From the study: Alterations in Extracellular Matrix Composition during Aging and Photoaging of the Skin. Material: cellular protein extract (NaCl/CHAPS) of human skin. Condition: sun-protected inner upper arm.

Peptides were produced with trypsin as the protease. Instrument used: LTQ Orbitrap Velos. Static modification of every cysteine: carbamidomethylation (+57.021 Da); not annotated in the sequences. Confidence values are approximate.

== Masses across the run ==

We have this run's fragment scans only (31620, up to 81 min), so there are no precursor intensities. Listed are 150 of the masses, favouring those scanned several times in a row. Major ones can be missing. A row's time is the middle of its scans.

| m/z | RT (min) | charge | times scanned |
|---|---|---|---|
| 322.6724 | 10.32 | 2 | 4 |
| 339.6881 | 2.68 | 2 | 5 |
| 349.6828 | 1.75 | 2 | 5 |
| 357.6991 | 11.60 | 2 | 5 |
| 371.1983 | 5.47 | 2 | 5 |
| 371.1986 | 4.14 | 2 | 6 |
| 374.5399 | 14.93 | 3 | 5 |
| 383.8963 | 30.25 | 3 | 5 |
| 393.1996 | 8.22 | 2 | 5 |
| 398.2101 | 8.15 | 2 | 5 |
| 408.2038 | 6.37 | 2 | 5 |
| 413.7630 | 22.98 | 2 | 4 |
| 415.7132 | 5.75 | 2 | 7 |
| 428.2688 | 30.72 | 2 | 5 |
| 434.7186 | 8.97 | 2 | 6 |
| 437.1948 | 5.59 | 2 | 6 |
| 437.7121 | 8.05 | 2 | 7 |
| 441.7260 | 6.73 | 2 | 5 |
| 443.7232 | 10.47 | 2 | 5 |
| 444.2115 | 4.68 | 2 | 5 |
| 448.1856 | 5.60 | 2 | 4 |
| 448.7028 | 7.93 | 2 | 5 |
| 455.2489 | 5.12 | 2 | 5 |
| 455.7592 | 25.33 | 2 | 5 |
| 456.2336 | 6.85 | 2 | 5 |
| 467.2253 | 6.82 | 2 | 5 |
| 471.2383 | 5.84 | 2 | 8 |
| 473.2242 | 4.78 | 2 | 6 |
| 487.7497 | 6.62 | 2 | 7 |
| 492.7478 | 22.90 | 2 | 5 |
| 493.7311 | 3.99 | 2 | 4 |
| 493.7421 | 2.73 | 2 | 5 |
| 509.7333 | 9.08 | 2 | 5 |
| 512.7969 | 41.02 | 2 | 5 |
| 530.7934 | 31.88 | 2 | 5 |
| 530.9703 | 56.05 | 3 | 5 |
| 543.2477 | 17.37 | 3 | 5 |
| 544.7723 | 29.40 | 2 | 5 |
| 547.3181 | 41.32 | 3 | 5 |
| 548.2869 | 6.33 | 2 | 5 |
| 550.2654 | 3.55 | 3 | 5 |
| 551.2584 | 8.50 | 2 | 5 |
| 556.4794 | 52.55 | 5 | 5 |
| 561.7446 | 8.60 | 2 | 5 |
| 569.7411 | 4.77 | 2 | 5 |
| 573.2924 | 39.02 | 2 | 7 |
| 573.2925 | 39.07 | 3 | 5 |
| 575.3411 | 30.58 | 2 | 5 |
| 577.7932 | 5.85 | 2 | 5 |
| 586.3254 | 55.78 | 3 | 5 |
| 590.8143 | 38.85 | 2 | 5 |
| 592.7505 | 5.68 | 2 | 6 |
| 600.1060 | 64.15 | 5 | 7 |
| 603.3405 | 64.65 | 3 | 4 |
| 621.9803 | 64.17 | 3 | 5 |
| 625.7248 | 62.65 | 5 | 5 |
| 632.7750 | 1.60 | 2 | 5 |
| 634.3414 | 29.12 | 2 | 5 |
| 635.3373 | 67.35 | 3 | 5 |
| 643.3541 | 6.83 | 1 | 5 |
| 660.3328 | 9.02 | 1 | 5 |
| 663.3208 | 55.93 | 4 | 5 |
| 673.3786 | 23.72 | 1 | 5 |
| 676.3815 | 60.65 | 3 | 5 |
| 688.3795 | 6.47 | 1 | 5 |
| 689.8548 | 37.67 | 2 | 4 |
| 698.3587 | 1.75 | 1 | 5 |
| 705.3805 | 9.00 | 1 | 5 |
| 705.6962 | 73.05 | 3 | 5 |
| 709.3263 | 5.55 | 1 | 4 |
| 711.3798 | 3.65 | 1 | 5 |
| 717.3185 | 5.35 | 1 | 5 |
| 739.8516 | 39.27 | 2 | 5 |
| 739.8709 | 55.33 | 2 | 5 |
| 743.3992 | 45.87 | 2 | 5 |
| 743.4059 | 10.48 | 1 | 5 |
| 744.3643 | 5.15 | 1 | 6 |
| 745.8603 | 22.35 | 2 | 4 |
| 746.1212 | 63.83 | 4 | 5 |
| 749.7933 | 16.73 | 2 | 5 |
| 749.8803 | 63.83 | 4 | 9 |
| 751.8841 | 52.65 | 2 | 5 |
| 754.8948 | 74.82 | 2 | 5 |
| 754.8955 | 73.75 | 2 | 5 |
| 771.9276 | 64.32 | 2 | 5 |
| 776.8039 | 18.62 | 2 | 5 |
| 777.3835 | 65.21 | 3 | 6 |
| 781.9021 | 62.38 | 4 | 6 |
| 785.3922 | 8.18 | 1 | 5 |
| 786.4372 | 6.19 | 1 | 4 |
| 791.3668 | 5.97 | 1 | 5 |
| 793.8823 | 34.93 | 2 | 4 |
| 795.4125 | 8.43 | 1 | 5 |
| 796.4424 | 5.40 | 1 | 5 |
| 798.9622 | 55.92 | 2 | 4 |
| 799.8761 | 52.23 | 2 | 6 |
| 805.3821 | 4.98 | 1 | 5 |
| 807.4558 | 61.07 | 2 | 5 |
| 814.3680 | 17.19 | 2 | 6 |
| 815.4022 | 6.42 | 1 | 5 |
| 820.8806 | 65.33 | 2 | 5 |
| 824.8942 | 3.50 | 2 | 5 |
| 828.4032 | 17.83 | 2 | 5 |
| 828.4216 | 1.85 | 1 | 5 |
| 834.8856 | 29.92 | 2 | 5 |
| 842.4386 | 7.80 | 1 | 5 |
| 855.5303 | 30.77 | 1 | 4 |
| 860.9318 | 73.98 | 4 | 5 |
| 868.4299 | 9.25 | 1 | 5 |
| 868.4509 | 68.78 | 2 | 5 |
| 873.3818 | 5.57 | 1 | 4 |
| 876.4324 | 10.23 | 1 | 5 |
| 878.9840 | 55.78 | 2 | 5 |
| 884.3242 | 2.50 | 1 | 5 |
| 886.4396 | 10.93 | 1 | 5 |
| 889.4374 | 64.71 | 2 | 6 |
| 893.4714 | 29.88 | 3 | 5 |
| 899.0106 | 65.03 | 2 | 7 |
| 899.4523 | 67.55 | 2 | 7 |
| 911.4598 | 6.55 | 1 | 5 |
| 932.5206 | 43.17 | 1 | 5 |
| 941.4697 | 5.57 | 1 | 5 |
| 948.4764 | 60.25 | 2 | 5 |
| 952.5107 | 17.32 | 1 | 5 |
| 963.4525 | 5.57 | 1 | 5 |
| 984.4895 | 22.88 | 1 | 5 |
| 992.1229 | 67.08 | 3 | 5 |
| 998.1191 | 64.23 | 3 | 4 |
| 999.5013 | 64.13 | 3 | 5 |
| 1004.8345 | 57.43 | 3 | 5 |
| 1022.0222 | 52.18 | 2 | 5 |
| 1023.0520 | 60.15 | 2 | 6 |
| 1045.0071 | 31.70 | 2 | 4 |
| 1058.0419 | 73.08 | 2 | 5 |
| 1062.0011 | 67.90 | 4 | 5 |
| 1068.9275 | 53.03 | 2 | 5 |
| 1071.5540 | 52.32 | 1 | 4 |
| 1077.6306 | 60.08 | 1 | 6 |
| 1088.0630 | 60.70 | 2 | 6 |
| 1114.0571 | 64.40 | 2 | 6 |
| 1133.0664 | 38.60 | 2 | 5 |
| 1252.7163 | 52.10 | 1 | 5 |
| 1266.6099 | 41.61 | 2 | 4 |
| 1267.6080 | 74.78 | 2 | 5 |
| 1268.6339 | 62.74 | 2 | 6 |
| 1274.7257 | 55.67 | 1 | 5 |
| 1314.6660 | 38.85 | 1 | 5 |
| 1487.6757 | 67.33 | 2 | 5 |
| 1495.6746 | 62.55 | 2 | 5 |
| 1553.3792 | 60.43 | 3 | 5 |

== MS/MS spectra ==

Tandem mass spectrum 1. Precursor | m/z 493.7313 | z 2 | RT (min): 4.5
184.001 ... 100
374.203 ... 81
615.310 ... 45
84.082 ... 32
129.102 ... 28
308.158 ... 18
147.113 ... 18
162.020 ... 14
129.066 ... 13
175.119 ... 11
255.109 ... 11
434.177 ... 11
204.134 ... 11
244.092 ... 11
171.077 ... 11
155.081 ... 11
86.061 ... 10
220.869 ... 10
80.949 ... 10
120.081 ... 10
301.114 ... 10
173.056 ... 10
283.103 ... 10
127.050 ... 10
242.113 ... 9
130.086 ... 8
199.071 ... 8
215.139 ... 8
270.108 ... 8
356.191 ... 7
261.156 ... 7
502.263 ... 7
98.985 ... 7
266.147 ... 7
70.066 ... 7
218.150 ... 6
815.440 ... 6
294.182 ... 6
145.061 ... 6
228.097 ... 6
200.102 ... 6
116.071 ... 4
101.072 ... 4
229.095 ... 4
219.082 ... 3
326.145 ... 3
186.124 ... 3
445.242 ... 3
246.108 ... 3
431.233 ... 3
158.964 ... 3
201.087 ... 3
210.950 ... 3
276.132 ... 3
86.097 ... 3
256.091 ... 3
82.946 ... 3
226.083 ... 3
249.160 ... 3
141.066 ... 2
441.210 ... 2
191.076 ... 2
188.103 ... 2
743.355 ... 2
Fragment annotation:
* 70.066 = imm. P
* 84.082 = imm. K-NH3
* 129.102 = y1-H2O
* 130.086 = y1-NH3
* 145.061 = a2
* 147.113 = y1
* 173.056 = b2
* 186.124 = y2-H2O
* 200.102 = internal-AGA
* 204.134 = y2
* 226.083 = b3-H2O
* 228.097 = internal-P(ox)GG
* 242.113 = internal-GAP(ox)
* 244.092 = b3
* 261.156 = y3
* 283.103 = b4-H2O
* 301.114 = b4
* 308.158 = y7++
* 356.191 = y4-H2O
* 374.203 = y4
* 445.242 = y5
* 502.263 = y6
* 615.310 = y7
Possible sequences:
1. GDAGAP(ox)GAP(ox)GGK (prob. 90%)
From: Collagen alpha-1(III) chain (COL3A1, P02461)

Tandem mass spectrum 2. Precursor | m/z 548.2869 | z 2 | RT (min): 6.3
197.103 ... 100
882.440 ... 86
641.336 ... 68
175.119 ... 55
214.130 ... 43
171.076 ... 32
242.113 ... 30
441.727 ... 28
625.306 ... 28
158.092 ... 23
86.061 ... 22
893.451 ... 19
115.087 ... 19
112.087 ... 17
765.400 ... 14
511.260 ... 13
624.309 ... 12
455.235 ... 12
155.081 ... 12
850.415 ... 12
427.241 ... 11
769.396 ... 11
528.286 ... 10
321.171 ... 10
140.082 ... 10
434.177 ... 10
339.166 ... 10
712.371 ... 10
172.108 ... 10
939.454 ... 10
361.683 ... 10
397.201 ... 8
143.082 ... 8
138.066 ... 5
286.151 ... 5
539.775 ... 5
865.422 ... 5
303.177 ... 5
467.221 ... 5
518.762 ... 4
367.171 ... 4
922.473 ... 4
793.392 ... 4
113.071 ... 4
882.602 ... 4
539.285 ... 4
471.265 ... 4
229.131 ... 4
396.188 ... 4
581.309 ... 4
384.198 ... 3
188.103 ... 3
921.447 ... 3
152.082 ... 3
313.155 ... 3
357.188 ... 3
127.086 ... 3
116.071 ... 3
Fragment annotation:
* 112.087 = imm. R-NH3
* 127.086 = internal-GP-CO
* 155.081 = internal-GP
* 158.092 = y1-NH3
* 175.119 = y1
* 197.103 = b2-NH3
* 214.130 = b2
* 242.113 = internal-SGP
* 286.151 = y2-NH3
* 303.177 = y2
* 321.171 = y6++
* 339.166 = internal-SGPP
* 397.201 = b9++
* 427.241 = a5
* 441.727 = y9++
* 455.235 = b5
* 467.221 = internal-PPGSQ
* 511.260 = y10-NH3++
* 539.285 = precursor-H2O++
* 539.775 = precursor-NH3++
* 624.309 = y6-NH3
* 641.336 = y6
* 765.400 = a9
* 793.392 = b9
* 865.422 = y9-NH3
* 882.440 = y9
* 893.451 = a10
* 921.447 = b10
Possible sequences:
1. GRSGPPPGSQR (prob. 90%)
From: Protein NCBP2AS2 (NCBP2AS2, Q69YL0)

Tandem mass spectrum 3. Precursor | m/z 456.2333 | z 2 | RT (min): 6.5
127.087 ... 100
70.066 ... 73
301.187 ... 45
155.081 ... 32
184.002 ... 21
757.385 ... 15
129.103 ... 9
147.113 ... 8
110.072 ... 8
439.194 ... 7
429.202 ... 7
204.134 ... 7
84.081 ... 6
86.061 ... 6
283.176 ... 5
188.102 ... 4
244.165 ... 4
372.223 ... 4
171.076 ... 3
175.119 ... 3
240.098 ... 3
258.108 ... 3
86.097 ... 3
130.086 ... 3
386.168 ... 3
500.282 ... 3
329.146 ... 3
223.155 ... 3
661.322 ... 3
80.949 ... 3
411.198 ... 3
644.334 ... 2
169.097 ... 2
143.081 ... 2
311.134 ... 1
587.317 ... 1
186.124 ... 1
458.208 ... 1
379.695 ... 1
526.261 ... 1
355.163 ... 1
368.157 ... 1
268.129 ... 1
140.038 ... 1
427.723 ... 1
Fragment annotation:
* 70.066 = imm. P
* 84.081 = imm. K-NH3
* 127.087 = a2
* 129.103 = y1-H2O
* 130.086 = y1-NH3
* 143.081 = internal-P(ox)G-CO
* 147.113 = y1
* 155.081 = b2
* 169.097 = internal-AP
* 171.076 = internal-P(ox)G
* 186.124 = y2-H2O
* 204.134 = y2
* 240.098 = internal-P(ox)GS-H2O
* 258.108 = internal-P(ox)GS
* 268.129 = b3
* 283.176 = y3-H2O
* 301.187 = y3
* 329.146 = internal-P(ox)GSA
* 355.163 = internal-PP(ox)GS
* 372.223 = y4
* 386.168 = internal-P(ox)GSAG
* 427.723 = y10++
* 500.282 = y6
* 587.317 = y7
* 644.334 = y8
* 757.385 = y9
Possible sequences:
1. GPP(ox)GSAGAPGK (prob. 90%)
From: Collagen alpha-1(I) chain (COL1A1, P02452)

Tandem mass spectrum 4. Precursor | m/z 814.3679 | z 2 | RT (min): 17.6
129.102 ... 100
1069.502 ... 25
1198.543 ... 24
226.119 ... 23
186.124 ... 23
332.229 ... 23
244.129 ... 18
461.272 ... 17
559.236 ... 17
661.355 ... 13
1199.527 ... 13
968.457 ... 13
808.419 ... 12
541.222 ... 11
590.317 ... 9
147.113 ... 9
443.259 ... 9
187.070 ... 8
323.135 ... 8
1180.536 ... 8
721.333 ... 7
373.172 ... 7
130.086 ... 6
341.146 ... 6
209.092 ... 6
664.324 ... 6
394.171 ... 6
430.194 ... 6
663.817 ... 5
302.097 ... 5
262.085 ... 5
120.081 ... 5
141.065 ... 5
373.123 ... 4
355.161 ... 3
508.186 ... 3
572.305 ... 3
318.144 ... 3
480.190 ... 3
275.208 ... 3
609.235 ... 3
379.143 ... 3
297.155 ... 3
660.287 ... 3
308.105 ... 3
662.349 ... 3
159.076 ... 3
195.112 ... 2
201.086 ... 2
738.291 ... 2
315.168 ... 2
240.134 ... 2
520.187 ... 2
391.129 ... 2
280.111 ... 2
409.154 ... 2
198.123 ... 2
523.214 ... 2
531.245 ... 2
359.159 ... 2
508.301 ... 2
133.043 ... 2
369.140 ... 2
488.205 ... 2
Fragment annotation:
* 120.081 = imm. F
* 129.102 = y1-H2O
* 130.086 = y1-NH3
* 133.043 = imm. C(cam)
* 147.113 = y1
* 159.076 = a2
* 186.124 = internal-GK
* 187.070 = b2
* 201.086 = internal-AE
* 244.129 = internal-DK
* 262.085 = internal-TC
* 275.208 = y2
* 280.111 = internal-CF-CO
* 297.155 = internal-EGK-H2O
* 302.097 = b3
* 308.105 = internal-CF
* 315.168 = internal-EGK
* 332.229 = y3
* 355.161 = internal-DKE-H2O
* 359.159 = internal-DDK
* 373.172 = internal-DKE
* 379.143 = internal-CFA
* 391.129 = internal-ETC
* 409.154 = internal-TCF
* 430.194 = b4
* 443.259 = y4-H2O
* 461.272 = y4
* 480.190 = internal-TCFA
* 508.186 = internal-CFAE
* 531.245 = a5
* 541.222 = b5-H2O
* 559.236 = b5
* 572.305 = y5-H2O
* 590.317 = y5
* 660.287 = b6
* 661.355 = y6
* 663.817 = y11++
* 664.324 = y11++ iso1
* 721.333 = y12++
* 808.419 = y7
* 968.457 = y8
* 1069.502 = y9
* 1180.536 = y10-H2O
* 1198.543 = y10
Possible sequences:
1. ADDKETCFAEEGKK (prob. 99%)
From: Albumin (ALB, P02768)

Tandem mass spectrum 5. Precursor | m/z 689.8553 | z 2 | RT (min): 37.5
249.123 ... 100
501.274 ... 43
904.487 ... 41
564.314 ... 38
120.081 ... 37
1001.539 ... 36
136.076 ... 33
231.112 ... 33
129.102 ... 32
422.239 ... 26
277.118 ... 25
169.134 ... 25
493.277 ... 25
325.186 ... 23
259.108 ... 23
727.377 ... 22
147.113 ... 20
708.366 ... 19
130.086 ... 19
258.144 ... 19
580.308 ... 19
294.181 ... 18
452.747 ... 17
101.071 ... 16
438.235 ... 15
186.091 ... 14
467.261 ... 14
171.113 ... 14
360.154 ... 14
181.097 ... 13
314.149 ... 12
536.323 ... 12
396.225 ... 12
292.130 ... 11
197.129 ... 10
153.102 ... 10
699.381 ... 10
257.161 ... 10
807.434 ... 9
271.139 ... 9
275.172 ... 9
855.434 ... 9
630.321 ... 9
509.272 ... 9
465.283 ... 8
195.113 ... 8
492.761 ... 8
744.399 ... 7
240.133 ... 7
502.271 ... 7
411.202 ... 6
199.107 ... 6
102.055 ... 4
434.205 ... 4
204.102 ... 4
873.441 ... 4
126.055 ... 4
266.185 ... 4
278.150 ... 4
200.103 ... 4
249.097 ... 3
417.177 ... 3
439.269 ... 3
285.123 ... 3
Fragment annotation:
* 101.071 = imm. Q
* 102.055 = a1
* 120.081 = imm. F
* 129.102 = y1-H2O
* 130.086 = y1-NH3
* 136.076 = imm. Y
* 147.113 = y1
* 169.134 = internal-PV-CO
* 171.113 = internal-TP-CO
* 181.097 = internal-TP-H2O
* 195.113 = internal-PP
* 197.129 = internal-PV
* 199.107 = internal-TP
* 200.103 = internal-QA
* 249.123 = a2
* 257.161 = y2-H2O
* 258.144 = y2-NH3
* 259.108 = b2-H2O
* 271.139 = internal-QAA
* 275.172 = y2
* 277.118 = b2
* 292.130 = internal-YQ
* 294.181 = internal-PPV
* 325.186 = internal-PVQ
* 360.154 = b3-H2O
* 396.225 = internal-PVQA
* 422.239 = internal-PPVQ
* 434.205 = internal-QAAY
* 438.235 = y3
* 452.747 = y8++
* 467.261 = internal-PVQAA
* 492.761 = y9-NH3++
* 493.277 = internal-PPVQA
* 501.274 = y9++
* 509.272 = y4
* 564.314 = internal-PPVQAA
* 580.308 = y5
* 630.321 = internal-PVQAAY
* 708.366 = y6
* 807.434 = y7
* 904.487 = y8
* 1001.539 = y9
Possible sequences:
1. EFTPPVQAAYQK (prob. 99%)
From: Hemoglobin subunit beta (HBB, P68871) (or a close relative)

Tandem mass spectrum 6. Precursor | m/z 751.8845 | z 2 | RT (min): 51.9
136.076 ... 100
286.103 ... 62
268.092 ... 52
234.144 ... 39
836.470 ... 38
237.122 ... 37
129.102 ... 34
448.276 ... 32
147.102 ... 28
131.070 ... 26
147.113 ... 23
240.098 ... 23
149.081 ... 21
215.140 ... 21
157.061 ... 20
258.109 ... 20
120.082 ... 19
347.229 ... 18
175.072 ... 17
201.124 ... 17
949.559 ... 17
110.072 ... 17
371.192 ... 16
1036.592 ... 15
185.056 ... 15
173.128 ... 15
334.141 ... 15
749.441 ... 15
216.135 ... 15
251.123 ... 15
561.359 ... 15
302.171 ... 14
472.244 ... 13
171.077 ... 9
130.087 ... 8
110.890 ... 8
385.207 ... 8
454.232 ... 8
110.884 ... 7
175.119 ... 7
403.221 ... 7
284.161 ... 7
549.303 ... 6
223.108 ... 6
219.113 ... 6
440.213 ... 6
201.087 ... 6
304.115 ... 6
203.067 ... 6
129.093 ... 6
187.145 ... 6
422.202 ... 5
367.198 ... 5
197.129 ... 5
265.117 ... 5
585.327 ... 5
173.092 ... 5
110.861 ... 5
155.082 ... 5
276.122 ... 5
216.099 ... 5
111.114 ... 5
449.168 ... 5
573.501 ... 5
Fragment annotation:
* 129.102 = y1-H2O
* 130.087 = y1-NH3
* 136.076 = imm. Y
* 147.113 = y1
* 173.128 = internal-SL-CO
* 175.072 = a2
* 185.056 = b2-H2O
* 187.145 = internal-TL-CO
* 197.129 = internal-TL-H2O
* 201.124 = internal-SL
* 203.067 = b2
* 215.140 = internal-TL
* 216.135 = y2-H2O
* 234.144 = y2
* 237.122 = internal-TY-CO
* 265.117 = internal-TY
* 276.122 = a3
* 284.161 = internal-STL-H2O
* 286.103 = b3-H2O
* 302.171 = internal-STL
* 304.115 = b3
* 347.229 = y3
* 403.221 = internal-STLT
* 448.276 = y4
* 449.168 = b4-H2O
* 561.359 = y5
* 749.441 = y7
* 836.470 = y8
* 949.559 = y9
* 1036.592 = y10
Possible sequences:
1. DSTYSLSSTLTLSK (prob. 99%)
From: Immunoglobulin kappa light chain (P0DOX7) (or a close relative)

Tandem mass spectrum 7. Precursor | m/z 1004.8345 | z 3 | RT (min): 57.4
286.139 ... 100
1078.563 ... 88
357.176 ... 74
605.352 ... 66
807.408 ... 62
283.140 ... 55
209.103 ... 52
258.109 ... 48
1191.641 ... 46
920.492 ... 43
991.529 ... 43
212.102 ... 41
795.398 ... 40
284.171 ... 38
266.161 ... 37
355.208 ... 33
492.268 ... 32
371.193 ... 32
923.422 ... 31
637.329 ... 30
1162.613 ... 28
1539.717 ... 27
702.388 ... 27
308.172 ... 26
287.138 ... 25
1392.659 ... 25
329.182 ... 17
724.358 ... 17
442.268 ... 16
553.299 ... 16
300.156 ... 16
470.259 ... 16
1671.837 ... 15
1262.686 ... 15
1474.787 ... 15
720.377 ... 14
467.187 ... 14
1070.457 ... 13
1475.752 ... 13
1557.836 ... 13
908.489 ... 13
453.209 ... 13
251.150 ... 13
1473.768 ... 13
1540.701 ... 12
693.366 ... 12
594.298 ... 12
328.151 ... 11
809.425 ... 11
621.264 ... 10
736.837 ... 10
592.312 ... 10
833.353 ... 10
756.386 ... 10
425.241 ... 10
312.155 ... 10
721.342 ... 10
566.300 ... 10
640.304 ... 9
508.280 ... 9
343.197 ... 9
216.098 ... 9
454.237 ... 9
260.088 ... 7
Fragment annotation:
* 209.103 = internal-AH
* 212.102 = internal-PN
* 216.098 = internal-TN
* 251.150 = internal-LH
* 258.109 = internal-ADA
* 266.161 = y2-H2O
* 283.140 = internal-PNA
* 284.171 = y2
* 286.139 = b3
* 300.156 = internal-DAL
* 308.172 = internal-VAH
* 329.182 = a4
* 343.197 = internal-ALSA
* 355.208 = y3
* 357.176 = b4
* 371.193 = internal-ADAL
* 442.268 = a5
* 453.209 = internal-SDLH
* 467.187 = internal-HVDD
* 470.259 = b5
* 492.268 = y4
* 553.299 = b6-H2O
* 605.352 = y5
* 720.377 = y6
* 756.386 = b8
* 807.408 = y7
* 908.489 = b10-H2O
* 920.492 = y8
* 991.529 = y9
* 1078.563 = y10
* 1162.613 = b12
* 1191.641 = y11
* 1262.686 = y12
* 1392.659 = b14
* 1473.768 = y14
* 1539.717 = b15
* 1671.837 = y16-CH4SO
Possible sequences:
1. VADALTNAVAHVDDM(ox)PNALSALSDLHAHK (prob. 99%)
From: Hemoglobin subunit alpha (HBA1, P69905) (or a close relative)

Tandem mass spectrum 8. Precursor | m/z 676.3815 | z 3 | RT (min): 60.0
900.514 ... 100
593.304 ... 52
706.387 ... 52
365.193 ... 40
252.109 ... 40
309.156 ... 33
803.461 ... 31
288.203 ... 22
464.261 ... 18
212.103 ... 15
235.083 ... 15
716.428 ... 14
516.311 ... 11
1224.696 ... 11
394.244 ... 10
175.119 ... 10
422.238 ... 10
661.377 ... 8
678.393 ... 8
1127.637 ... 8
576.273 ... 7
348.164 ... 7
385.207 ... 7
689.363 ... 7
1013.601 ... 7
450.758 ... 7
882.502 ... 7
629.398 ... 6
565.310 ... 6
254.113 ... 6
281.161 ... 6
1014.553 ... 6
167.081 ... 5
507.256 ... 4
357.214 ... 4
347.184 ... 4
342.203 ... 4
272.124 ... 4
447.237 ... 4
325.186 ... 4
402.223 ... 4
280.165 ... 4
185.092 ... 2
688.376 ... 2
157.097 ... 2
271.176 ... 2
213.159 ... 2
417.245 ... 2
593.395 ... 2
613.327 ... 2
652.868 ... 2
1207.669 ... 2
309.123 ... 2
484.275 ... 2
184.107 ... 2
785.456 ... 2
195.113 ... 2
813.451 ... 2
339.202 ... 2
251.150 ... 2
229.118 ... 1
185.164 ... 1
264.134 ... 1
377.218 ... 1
Fragment annotation:
* 157.097 = internal-PS-CO
* 167.081 = internal-PS-H2O
* 175.119 = y1
* 184.107 = internal-PN-CO
* 185.092 = internal-PS
* 185.164 = internal-LV-CO
* 195.113 = internal-PP
* 212.103 = internal-PN
* 213.159 = internal-LV
* 229.118 = internal-VE
* 235.083 = b2-NH3
* 251.150 = internal-HL
* 252.109 = b2
* 254.113 = internal-PSS-H2O
* 271.176 = y2-NH3
* 272.124 = internal-PSS
* 288.203 = y2
* 309.156 = internal-PPN
* 325.186 = internal-PNL
* 342.203 = internal-LVE
* 347.184 = b3-H2O
* 348.164 = b3-NH3
* 365.193 = b3
* 385.207 = internal-LPSS
* 402.223 = b7++
* 417.245 = y3
* 422.238 = internal-IPPN
* 447.237 = b4-NH3
* 464.261 = b4
* 484.275 = internal-PSSLV
* 516.311 = y4
* 565.310 = a5
* 576.273 = b5-NH3
* 593.304 = b5
* 629.398 = y5
* 652.868 = y12-NH3++
* 661.377 = y12++
* 678.393 = a6
* 688.376 = b6-H2O
* 689.363 = b6-NH3
* 706.387 = b6
* 716.428 = y6
* 785.456 = y7-H2O
* 803.461 = y7
* 882.502 = y8-H2O
* 900.514 = y8
* 1013.601 = y9
Possible sequences:
1. NHLVEIPPNLPSSLVELR (prob. 99%)
From: Biglycan (BGN, P21810)

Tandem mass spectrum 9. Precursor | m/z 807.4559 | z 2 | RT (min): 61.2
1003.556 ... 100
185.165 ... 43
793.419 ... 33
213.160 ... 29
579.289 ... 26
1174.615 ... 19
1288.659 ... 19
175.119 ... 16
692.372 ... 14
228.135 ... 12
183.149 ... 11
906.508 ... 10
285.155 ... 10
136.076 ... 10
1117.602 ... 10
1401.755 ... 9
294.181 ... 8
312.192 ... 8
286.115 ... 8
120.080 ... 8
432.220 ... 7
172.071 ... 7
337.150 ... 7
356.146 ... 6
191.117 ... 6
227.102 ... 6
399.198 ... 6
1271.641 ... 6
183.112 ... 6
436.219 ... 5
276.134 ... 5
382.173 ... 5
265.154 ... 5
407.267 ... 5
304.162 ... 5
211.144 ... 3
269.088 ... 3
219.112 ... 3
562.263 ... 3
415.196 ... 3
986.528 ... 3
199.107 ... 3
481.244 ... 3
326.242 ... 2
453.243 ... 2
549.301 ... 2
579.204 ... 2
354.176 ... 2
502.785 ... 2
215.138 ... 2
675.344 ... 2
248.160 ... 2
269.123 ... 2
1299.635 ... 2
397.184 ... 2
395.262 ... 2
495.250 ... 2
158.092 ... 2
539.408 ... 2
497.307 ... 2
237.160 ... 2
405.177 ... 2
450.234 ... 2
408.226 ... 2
Fragment annotation:
* 120.080 = imm. F
* 158.092 = y1-NH3
* 172.071 = internal-NG
* 175.119 = y1
* 183.149 = internal-PI-CO
* 185.165 = a2
* 211.144 = internal-PI
* 213.160 = b2
* 215.138 = internal-IT
* 228.135 = internal-IN
* 269.123 = internal-GNP
* 276.134 = internal-FQ
* 285.155 = internal-ING
* 286.115 = internal-NGN
* 294.181 = internal-PIT-H2O
* 304.162 = y2
* 312.192 = internal-PIT
* 326.242 = b3
* 399.198 = internal-INGN
* 405.177 = internal-FQE
* 415.196 = y3-NH3
* 432.220 = y3
* 497.307 = b5
* 562.263 = y4-NH3
* 579.289 = y4
* 675.344 = y5-NH3
* 692.372 = y5
* 793.419 = y6
* 906.508 = y7
* 986.528 = y8-NH3
* 1003.556 = y8
* 1117.602 = y9
* 1174.615 = y10
* 1271.641 = y11-NH3
* 1288.659 = y11
* 1401.755 = y12
Possible sequences:
1. LVINGNPITIFQER (prob. 99%)
From: Glyceraldehyde-3-phosphate dehydrogenase (GAPDH, P04406)

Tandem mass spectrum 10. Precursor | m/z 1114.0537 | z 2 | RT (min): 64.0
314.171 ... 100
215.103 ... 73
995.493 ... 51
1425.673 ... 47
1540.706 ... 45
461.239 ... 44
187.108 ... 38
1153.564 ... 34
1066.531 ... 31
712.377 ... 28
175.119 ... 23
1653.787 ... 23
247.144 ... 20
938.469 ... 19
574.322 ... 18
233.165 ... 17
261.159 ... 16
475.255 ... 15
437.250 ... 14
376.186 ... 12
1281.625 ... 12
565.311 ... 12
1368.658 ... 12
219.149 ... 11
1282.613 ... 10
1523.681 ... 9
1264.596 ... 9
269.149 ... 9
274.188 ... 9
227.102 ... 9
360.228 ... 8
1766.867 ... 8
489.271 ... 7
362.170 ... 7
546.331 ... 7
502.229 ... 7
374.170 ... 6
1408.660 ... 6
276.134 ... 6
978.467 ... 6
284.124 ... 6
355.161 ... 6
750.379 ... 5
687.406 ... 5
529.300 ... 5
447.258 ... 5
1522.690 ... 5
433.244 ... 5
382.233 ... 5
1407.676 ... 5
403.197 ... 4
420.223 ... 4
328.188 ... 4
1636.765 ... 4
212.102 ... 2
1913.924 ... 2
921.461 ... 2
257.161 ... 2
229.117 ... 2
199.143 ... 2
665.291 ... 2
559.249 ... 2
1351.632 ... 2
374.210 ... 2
Fragment annotation:
* 175.119 = y1
* 187.108 = a2
* 199.143 = internal-VV
* 215.103 = b2
* 219.149 = internal-VF-CO
* 227.102 = internal-PE
* 229.117 = internal-ID
* 233.165 = internal-FL-CO
* 247.144 = internal-VF
* 257.161 = y2-NH3
* 261.159 = internal-FL
* 274.188 = y2
* 276.134 = internal-FQ
* 284.124 = internal-GPE
* 314.171 = b3
* 355.161 = internal-AGPE
* 360.228 = internal-VFL
* 374.170 = internal-PEF
* 420.223 = y3-NH3
* 433.244 = a4
* 437.250 = y3
* 461.239 = b4
* 489.271 = internal-FLID
* 502.229 = internal-PEFQ
* 546.331 = a5
* 565.311 = y4
* 574.322 = b5
* 665.291 = internal-PEFQY
* 687.406 = b6
* 712.377 = y5
* 938.469 = y7
* 978.467 = y8-NH3
* 995.493 = y8
* 1066.531 = y9
* 1153.564 = y10
* 1264.596 = y11-NH3
* 1281.625 = y11
* 1351.632 = y12-NH3
* 1368.658 = y12
* 1407.676 = y13-H2O
* 1408.660 = y13-NH3
* 1425.673 = y13
* 1522.690 = y14-H2O
* 1523.681 = y14-NH3
* 1540.706 = y14
* 1636.765 = y15-NH3
* 1653.787 = y15
* 1766.867 = y16
* 1913.924 = y17
Possible sequences:
1. DVVFLIDGSQSAGPEFQYVR (prob. 99%)
From: Collagen alpha-3(VI) chain (COL6A3, P12111)

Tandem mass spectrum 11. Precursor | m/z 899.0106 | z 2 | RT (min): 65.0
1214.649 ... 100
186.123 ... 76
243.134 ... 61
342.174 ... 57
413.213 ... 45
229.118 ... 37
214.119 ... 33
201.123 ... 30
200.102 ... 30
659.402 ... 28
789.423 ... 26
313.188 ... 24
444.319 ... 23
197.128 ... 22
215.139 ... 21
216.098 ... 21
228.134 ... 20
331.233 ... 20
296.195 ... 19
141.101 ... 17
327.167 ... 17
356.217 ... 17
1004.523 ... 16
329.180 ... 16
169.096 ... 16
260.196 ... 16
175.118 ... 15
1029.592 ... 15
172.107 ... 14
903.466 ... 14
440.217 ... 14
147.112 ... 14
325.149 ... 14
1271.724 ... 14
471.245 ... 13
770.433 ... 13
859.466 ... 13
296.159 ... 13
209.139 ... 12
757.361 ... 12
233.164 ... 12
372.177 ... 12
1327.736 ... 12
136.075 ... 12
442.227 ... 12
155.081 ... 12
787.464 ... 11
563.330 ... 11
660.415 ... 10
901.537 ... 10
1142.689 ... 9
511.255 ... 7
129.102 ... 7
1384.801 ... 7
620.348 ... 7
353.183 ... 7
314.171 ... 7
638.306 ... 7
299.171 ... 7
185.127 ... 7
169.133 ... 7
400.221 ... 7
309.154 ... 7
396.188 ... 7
Fragment annotation:
* 129.102 = y1-H2O
* 147.112 = y1
* 186.123 = a2
* 214.119 = b2
* 260.196 = y2
* 296.159 = internal-ALE-H2O
* 299.171 = internal-VQA
* 313.188 = internal-QAL
* 314.171 = internal-ALE
* 325.149 = b3-NH3
* 329.180 = internal-LQS
* 331.233 = y3
* 342.174 = b3
* 356.217 = internal-LEI
* 372.177 = internal-EIE
* 396.188 = b4-NH3
* 400.221 = internal-SQLA
* 413.213 = b4
* 442.227 = internal-QALE
* 444.319 = y4
* 563.330 = y10-NH3++
* 638.306 = b6-NH3
* 659.402 = y6
* 770.433 = y7-NH3
* 787.464 = y7
* 1029.592 = y9
* 1142.689 = y10
* 1271.724 = y11
* 1384.801 = y12
Possible sequences:
1. NVQALEIELQSQLALK (prob. 99%)
From: Keratin, type I cytoskeletal 10 (KRT10, P13645) (or a close relative)

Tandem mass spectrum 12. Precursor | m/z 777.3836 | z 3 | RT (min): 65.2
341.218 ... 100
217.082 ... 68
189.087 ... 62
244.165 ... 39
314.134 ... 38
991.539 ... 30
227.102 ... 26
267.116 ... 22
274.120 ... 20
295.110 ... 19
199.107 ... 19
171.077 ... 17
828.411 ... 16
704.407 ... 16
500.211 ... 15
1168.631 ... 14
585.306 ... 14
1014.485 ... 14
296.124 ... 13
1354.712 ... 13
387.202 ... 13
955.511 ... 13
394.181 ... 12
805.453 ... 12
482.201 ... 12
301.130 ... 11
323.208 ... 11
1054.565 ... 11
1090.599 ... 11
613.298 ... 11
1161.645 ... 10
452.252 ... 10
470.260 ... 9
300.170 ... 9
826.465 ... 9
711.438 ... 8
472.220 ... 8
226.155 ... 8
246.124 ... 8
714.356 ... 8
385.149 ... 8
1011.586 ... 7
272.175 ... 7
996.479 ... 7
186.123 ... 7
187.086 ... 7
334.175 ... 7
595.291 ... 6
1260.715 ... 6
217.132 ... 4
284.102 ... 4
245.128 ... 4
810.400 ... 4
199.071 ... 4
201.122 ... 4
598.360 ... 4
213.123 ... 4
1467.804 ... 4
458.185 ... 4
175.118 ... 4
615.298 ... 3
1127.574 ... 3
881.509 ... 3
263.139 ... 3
Fragment annotation:
* 189.087 = a2
* 199.071 = b2-H2O
* 199.107 = internal-PE-CO
* 217.082 = b2
* 217.132 = internal-FP-CO
* 226.155 = y2-H2O
* 227.102 = internal-PE
* 244.165 = y2
* 245.128 = internal-FP
* 246.124 = internal-SW-CO
* 272.175 = internal-WL-CO
* 274.120 = internal-SW
* 296.124 = internal-PES-H2O
* 300.170 = internal-WL
* 301.130 = internal-WN
* 314.134 = internal-PES
* 323.208 = y3-H2O
* 341.218 = y3
* 387.202 = internal-SWL
* 452.252 = y4-H2O
* 458.185 = internal-NVED
* 470.260 = y4
* 500.211 = internal-PESW
* 598.360 = y5
* 613.298 = internal-PESWL
* 711.438 = y6
* 826.465 = y7
* 955.511 = y8
* 1054.565 = y9
* 1168.631 = y10
* 1354.712 = y11
* 1467.804 = y12
Possible sequences:
1. SEFPESWLWNVEDLKEPPK (prob. 99%)
From: Complement C3 (C3, P01024)

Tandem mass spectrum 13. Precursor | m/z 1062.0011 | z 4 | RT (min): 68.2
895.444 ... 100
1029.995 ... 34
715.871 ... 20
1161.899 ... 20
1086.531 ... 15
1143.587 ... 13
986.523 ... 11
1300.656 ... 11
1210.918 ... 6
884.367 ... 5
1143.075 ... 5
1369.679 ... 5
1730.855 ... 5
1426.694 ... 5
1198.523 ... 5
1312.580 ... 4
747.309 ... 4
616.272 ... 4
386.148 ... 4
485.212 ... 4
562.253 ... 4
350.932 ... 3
Fragment annotation:
* 386.148 = internal-PQC
* 616.272 = b7
* 715.871 = y13++
* 747.309 = internal-PQCVFD
* 895.444 = y16++
* 986.523 = y9
* 1029.995 = y19++
* 1086.531 = y20++
* 1143.075 = y21++
* 1143.587 = y21++ iso1
Possible sequences:
1. SNTGGQAFPQCVFDHWQILPGDPFDNSSRPSQVVAETR (prob. 60%)
From: Elongation factor 2 (EEF2, P13639), if the peptide is right

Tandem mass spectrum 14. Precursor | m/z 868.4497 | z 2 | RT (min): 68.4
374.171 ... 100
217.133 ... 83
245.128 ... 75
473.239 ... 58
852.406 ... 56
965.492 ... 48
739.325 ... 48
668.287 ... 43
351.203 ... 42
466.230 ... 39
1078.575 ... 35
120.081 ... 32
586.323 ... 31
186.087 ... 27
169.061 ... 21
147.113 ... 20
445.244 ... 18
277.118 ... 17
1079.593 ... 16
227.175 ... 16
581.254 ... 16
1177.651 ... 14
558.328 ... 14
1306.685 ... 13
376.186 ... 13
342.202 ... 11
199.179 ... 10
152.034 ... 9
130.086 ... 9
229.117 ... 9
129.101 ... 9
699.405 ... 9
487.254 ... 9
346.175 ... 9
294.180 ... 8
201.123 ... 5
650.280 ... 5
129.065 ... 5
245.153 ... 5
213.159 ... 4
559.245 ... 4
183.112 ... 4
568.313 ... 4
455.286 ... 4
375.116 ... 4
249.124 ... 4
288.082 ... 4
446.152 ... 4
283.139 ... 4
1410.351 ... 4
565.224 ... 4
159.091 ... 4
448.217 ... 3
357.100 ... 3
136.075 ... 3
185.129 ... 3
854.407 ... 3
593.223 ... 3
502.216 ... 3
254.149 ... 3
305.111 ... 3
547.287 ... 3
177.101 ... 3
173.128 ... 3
Fragment annotation:
* 120.081 = imm. F
* 129.101 = y1-H2O
* 130.086 = y1-NH3
* 147.113 = y1
* 169.061 = b2-NH3
* 185.129 = internal-IA
* 186.087 = b2
* 199.179 = internal-LI-CO
* 201.123 = internal-EV-CO
* 213.159 = internal-VL
* 217.133 = internal-PF-CO
* 227.175 = internal-LI
* 229.117 = internal-EV
* 245.128 = internal-PF
* 249.124 = internal-FE-CO
* 277.118 = internal-FE
* 283.139 = b3
* 288.082 = internal-DDG
* 294.180 = y2
* 342.202 = internal-EVL
* 351.203 = y3
* 374.171 = internal-PFE
* 375.116 = internal-SDDG
* 376.186 = internal-FEV
* 448.217 = y4-H2O
* 455.286 = internal-EVLI
* 466.230 = y4
* 473.239 = internal-PFEV
* 559.245 = b5
* 581.254 = y5
* 586.323 = internal-PFEVL
* 650.280 = y6-H2O
* 668.287 = y6
* 699.405 = internal-PFEVLI
* 739.325 = y7
* 852.406 = y8
* 965.492 = y9
* 1078.575 = y10
* 1177.651 = y11
* 1306.685 = y12
Possible sequences:
1. GQPFEVLIIASDDGFK (prob. 99%)
From: Galectin-7 (LGALS7, P47929)

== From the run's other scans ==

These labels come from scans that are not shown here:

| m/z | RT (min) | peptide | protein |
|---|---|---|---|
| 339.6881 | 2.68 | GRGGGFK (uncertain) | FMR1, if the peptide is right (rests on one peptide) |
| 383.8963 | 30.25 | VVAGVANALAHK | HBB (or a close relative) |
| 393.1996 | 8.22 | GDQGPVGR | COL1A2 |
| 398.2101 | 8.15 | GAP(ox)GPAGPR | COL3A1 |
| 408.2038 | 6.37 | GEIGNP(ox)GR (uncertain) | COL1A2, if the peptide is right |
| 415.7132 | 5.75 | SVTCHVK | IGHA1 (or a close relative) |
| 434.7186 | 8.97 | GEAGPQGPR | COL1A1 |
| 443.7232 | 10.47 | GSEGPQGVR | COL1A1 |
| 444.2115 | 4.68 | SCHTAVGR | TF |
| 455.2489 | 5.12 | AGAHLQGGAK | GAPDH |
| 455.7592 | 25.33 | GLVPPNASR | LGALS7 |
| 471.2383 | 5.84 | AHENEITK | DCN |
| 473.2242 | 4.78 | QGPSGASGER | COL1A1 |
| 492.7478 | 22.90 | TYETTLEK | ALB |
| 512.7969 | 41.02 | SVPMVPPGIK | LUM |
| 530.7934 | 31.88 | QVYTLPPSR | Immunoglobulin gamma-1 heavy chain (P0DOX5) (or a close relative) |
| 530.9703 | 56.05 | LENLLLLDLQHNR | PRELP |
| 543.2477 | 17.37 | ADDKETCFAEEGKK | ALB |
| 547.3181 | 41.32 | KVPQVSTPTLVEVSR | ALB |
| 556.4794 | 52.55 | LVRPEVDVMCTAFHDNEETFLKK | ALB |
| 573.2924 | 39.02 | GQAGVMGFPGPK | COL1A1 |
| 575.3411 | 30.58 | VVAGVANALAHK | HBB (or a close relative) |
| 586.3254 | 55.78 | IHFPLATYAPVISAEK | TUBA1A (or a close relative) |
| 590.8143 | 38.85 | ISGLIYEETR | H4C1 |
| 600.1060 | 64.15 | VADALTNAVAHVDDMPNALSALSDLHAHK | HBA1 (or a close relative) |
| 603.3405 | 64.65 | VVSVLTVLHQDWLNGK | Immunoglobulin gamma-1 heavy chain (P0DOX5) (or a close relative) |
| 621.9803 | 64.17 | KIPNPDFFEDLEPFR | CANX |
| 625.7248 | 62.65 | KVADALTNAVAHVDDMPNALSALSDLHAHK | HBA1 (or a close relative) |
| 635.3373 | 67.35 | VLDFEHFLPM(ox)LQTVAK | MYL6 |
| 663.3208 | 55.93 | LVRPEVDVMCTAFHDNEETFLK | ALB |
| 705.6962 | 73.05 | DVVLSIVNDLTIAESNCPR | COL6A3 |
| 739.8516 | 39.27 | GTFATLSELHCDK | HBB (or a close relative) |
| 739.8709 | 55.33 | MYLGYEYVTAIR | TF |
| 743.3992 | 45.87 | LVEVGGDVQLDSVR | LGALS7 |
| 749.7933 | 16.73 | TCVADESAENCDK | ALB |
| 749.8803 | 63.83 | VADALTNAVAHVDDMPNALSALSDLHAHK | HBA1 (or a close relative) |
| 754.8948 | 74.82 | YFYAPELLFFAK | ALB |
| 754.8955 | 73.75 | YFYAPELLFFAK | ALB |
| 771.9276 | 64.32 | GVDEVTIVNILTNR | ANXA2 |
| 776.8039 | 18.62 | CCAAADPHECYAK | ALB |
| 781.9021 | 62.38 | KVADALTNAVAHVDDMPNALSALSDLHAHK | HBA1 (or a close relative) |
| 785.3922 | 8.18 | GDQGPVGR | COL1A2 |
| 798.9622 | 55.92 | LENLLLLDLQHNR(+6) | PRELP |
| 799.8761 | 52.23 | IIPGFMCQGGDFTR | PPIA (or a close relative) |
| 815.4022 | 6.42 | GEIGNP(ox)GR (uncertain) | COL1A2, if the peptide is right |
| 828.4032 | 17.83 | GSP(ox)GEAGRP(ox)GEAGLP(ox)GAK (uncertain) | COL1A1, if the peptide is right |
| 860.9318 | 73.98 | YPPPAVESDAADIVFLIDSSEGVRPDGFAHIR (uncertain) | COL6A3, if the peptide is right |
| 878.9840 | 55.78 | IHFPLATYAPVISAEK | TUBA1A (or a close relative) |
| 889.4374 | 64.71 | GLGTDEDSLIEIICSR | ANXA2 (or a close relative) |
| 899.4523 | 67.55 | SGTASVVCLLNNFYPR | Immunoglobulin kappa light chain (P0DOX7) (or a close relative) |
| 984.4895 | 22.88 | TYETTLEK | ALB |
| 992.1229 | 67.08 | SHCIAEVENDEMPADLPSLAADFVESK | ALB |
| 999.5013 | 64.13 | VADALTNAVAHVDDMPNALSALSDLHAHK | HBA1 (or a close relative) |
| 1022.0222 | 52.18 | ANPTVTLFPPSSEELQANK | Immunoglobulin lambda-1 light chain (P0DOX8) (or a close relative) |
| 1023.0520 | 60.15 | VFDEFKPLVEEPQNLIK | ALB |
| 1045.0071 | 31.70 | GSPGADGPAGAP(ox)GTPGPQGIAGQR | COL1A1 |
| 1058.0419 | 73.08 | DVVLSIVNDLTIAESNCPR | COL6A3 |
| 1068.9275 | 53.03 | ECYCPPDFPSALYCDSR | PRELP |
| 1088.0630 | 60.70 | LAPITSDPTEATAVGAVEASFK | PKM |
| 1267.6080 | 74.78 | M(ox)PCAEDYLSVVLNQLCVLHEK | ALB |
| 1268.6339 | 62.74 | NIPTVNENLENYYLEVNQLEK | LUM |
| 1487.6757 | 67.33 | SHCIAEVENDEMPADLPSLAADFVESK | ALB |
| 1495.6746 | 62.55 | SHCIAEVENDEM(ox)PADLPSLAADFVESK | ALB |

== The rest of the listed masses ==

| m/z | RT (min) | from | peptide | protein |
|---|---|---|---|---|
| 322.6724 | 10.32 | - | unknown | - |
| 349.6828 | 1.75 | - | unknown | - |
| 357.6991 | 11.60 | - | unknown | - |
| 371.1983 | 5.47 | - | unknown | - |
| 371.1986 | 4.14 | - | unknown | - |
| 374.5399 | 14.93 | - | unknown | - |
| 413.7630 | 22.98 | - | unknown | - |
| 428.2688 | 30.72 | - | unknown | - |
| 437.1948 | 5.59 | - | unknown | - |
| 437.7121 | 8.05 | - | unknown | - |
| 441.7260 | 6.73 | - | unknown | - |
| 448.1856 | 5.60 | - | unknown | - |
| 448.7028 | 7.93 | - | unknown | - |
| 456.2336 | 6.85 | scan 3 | GPP(ox)GSAGAPGK | COL1A1 |
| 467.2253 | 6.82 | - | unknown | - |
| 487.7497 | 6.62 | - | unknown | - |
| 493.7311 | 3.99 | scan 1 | GDAGAP(ox)GAP(ox)GGK | COL3A1 |
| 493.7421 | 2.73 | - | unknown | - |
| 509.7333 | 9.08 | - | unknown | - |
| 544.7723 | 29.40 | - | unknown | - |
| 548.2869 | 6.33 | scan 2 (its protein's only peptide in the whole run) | GRSGPPPGSQR | NCBP2AS2 (rests on one peptide) |
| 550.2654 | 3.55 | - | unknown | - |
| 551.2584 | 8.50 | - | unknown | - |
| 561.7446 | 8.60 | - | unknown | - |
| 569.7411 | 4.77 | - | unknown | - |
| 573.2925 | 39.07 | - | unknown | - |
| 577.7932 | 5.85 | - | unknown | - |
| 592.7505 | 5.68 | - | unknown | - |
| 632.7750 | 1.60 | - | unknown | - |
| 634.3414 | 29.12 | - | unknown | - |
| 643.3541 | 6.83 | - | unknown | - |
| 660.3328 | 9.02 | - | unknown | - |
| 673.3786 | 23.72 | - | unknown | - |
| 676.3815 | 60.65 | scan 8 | NHLVEIPPNLPSSLVELR | BGN |
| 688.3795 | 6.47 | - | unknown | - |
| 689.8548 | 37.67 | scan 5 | EFTPPVQAAYQK | HBB (or a close relative) |
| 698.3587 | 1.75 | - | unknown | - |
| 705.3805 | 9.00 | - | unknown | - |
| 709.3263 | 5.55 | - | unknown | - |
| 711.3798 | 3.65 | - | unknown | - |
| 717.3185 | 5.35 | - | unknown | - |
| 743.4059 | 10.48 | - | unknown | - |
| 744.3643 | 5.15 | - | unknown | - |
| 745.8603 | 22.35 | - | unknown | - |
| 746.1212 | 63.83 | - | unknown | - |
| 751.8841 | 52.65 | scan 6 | DSTYSLSSTLTLSK | Immunoglobulin kappa light chain (P0DOX7) (or a close relative) |
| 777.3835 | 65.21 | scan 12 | SEFPESWLWNVEDLKEPPK | C3 |
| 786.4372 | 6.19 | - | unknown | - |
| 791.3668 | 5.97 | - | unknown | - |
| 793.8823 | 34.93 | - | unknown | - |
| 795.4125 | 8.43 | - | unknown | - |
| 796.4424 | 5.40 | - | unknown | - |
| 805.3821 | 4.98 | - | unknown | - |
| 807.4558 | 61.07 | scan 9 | LVINGNPITIFQER | GAPDH |
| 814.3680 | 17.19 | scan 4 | ADDKETCFAEEGKK | ALB |
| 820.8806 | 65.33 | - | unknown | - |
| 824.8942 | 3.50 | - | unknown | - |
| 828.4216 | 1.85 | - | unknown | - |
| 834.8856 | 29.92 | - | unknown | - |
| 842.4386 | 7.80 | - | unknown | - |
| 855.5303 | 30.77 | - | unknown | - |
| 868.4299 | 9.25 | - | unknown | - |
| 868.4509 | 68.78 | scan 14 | GQPFEVLIIASDDGFK | LGALS7 |
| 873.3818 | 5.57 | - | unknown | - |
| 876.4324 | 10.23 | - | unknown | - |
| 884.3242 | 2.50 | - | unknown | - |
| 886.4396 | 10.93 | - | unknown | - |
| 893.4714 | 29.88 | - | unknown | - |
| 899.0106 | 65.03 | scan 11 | NVQALEIELQSQLALK | KRT10 (or a close relative) |
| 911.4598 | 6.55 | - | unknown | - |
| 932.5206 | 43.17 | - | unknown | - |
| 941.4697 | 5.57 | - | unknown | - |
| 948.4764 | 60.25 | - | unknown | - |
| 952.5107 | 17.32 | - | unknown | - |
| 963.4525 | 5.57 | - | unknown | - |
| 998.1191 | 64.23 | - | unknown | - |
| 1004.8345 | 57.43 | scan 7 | VADALTNAVAHVDDM(ox)PNALSALSDLHAHK | HBA1 (or a close relative) |
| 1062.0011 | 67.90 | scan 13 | SNTGGQAFPQCVFDHWQILPGDPFDNSSRPSQVVAETR (uncertain) | EEF2, if the peptide is right |
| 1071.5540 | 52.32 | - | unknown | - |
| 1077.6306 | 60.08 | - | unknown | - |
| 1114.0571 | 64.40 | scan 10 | DVVFLIDGSQSAGPEFQYVR | COL6A3 |
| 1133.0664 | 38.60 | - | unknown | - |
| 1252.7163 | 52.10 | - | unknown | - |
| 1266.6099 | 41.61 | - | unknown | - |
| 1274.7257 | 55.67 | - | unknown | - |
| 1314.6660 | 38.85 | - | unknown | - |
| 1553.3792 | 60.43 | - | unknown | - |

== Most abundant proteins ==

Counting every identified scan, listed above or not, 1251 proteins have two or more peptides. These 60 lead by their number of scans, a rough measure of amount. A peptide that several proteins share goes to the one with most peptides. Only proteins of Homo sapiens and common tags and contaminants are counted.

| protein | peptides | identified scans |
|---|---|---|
| Albumin (ALB, P02768) | 123 | 684 |
| Hemoglobin subunit alpha (HBA1, P69905) | 33 | 306 |
| Collagen alpha-3(VI) chain (COL6A3, P12111) | 122 | 239 |
| Hemoglobin subunit beta (HBB, P68871) | 23 | 206 |
| Neuroblast differentiation-associated protein AHNAK (AHNAK, Q09666) | 146 | 185 |
| Collagen alpha-1(I) chain (COL1A1, P02452) | 47 | 181 |
| Complement C3 (C3, P01024) | 93 | 143 |
| Actin, cytoplasmic 2 (ACTG1, P63261) | 36 | 141 |
| Apolipoprotein B-100 (APOB, P04114) | 124 | 139 |
| Tenascin-X (TNXB, P22105) | 112 | 134 |
| Serotransferrin (TF, P02787) | 49 | 119 |
| Filamin-A (FLNA, P21333) | 91 | 118 |
| Collagen alpha-2(I) chain (COL1A2, P08123) | 51 | 115 |
| Collagen alpha-1(III) chain (COL3A1, P02461) | 45 | 115 |
| Filaggrin (FLG, P20930) | 66 | 111 |
| Decorin (DCN, P07585) | 32 | 109 |
| Spectrin alpha chain, non-erythrocytic 1 (SPTAN1, Q13813) | 90 | 108 |
| Fibrillin-1 (FBN1, P35555) | 79 | 104 |
| Myosin-9 (MYH9, P35579) | 81 | 98 |
| Lumican (LUM, P51884) | 22 | 98 |
| Collagen alpha-1(VI) chain (COL6A1, P12109) | 42 | 95 |
| Fatty acid synthase (FASN, P49327) | 77 | 89 |
| Prolargin (PRELP, P51888) | 29 | 87 |
| Immunoglobulin gamma-1 heavy chain (P0DOX5) | 28 | 83 |
| Alpha-2-macroglobulin (A2M, P01023) | 57 | 80 |
| Spectrin beta chain, non-erythrocytic 1 (SPTBN1, Q01082) | 69 | 78 |
| Vimentin (VIM, P08670) | 39 | 78 |
| Collagen alpha-2(VI) chain (COL6A2, P12110) | 37 | 76 |
| Alpha-actinin-4 (ACTN4, O43707) | 51 | 75 |
| Keratin, type I cytoskeletal 10 (KRT10, P13645) | 35 | 75 |
| Annexin A2 (ANXA2, P07355) | 28 | 73 |
| Ras GTPase-activating-like protein IQGAP1 (IQGAP1, P46940) | 56 | 70 |
| Pyruvate kinase PKM (PKM, P14618) | 38 | 64 |
| Histone H2B type 1-D (H2BC5, P58876) (or a close relative) | 8 | 62 |
| Complement factor H (CFH, P08603) | 44 | 61 |
| Myosin-11 (MYH11, P35749) | 53 | 60 |
| Glyceraldehyde-3-phosphate dehydrogenase (GAPDH, P04406) | 23 | 58 |
| Gelsolin (GSN, P06396) | 38 | 55 |
| Keratin, type II cytoskeletal 1 (KRT1, P04264) | 36 | 55 |
| Tubulin beta chain (TUBB, P07437) | 29 | 55 |
| Tubulin alpha-1A chain (TUBA1A, Q71U36) (or a close relative) | 26 | 55 |
| Fibrinogen beta chain (FGB, P02675) | 29 | 53 |
| 14-3-3 protein sigma (SFN, P31947) | 23 | 53 |
| Immunoglobulin kappa light chain (P0DOX7) (or a close relative) | 10 | 53 |
| Elongation factor 2 (EEF2, P13639) | 37 | 52 |
| Prelamin-A/C (LMNA, P02545) | 40 | 51 |
| Biglycan (BGN, P21810) | 15 | 51 |
| Clathrin heavy chain 1 (CLTC, Q00610) | 39 | 50 |
| Elongation factor 1-alpha 1 (EEF1A1, P68104) (or a close relative) | 22 | 50 |
| Plectin (PLEC, Q15149) | 46 | 48 |
| Cytoplasmic dynein 1 heavy chain 1 (DYNC1H1, Q14204) | 46 | 48 |
| Heat shock 70 kDa protein 1A (HSPA1A, P0DMV8) | 28 | 48 |
| Talin-1 (TLN1, Q9Y490) | 44 | 47 |
| Ceruloplasmin (CP, P00450) | 35 | 47 |
| Hemopexin (HPX, P02790) | 26 | 46 |
| Haptoglobin (HP, P00738) | 27 | 45 |
| Fibrinogen gamma chain (FGG, P02679) | 27 | 44 |
| Alpha-enolase (ENO1, P06733) | 21 | 44 |
| Vinculin (VCL, P18206) | 38 | 42 |
| Alpha-1-antitrypsin (SERPINA1, P01009) | 24 | 42 |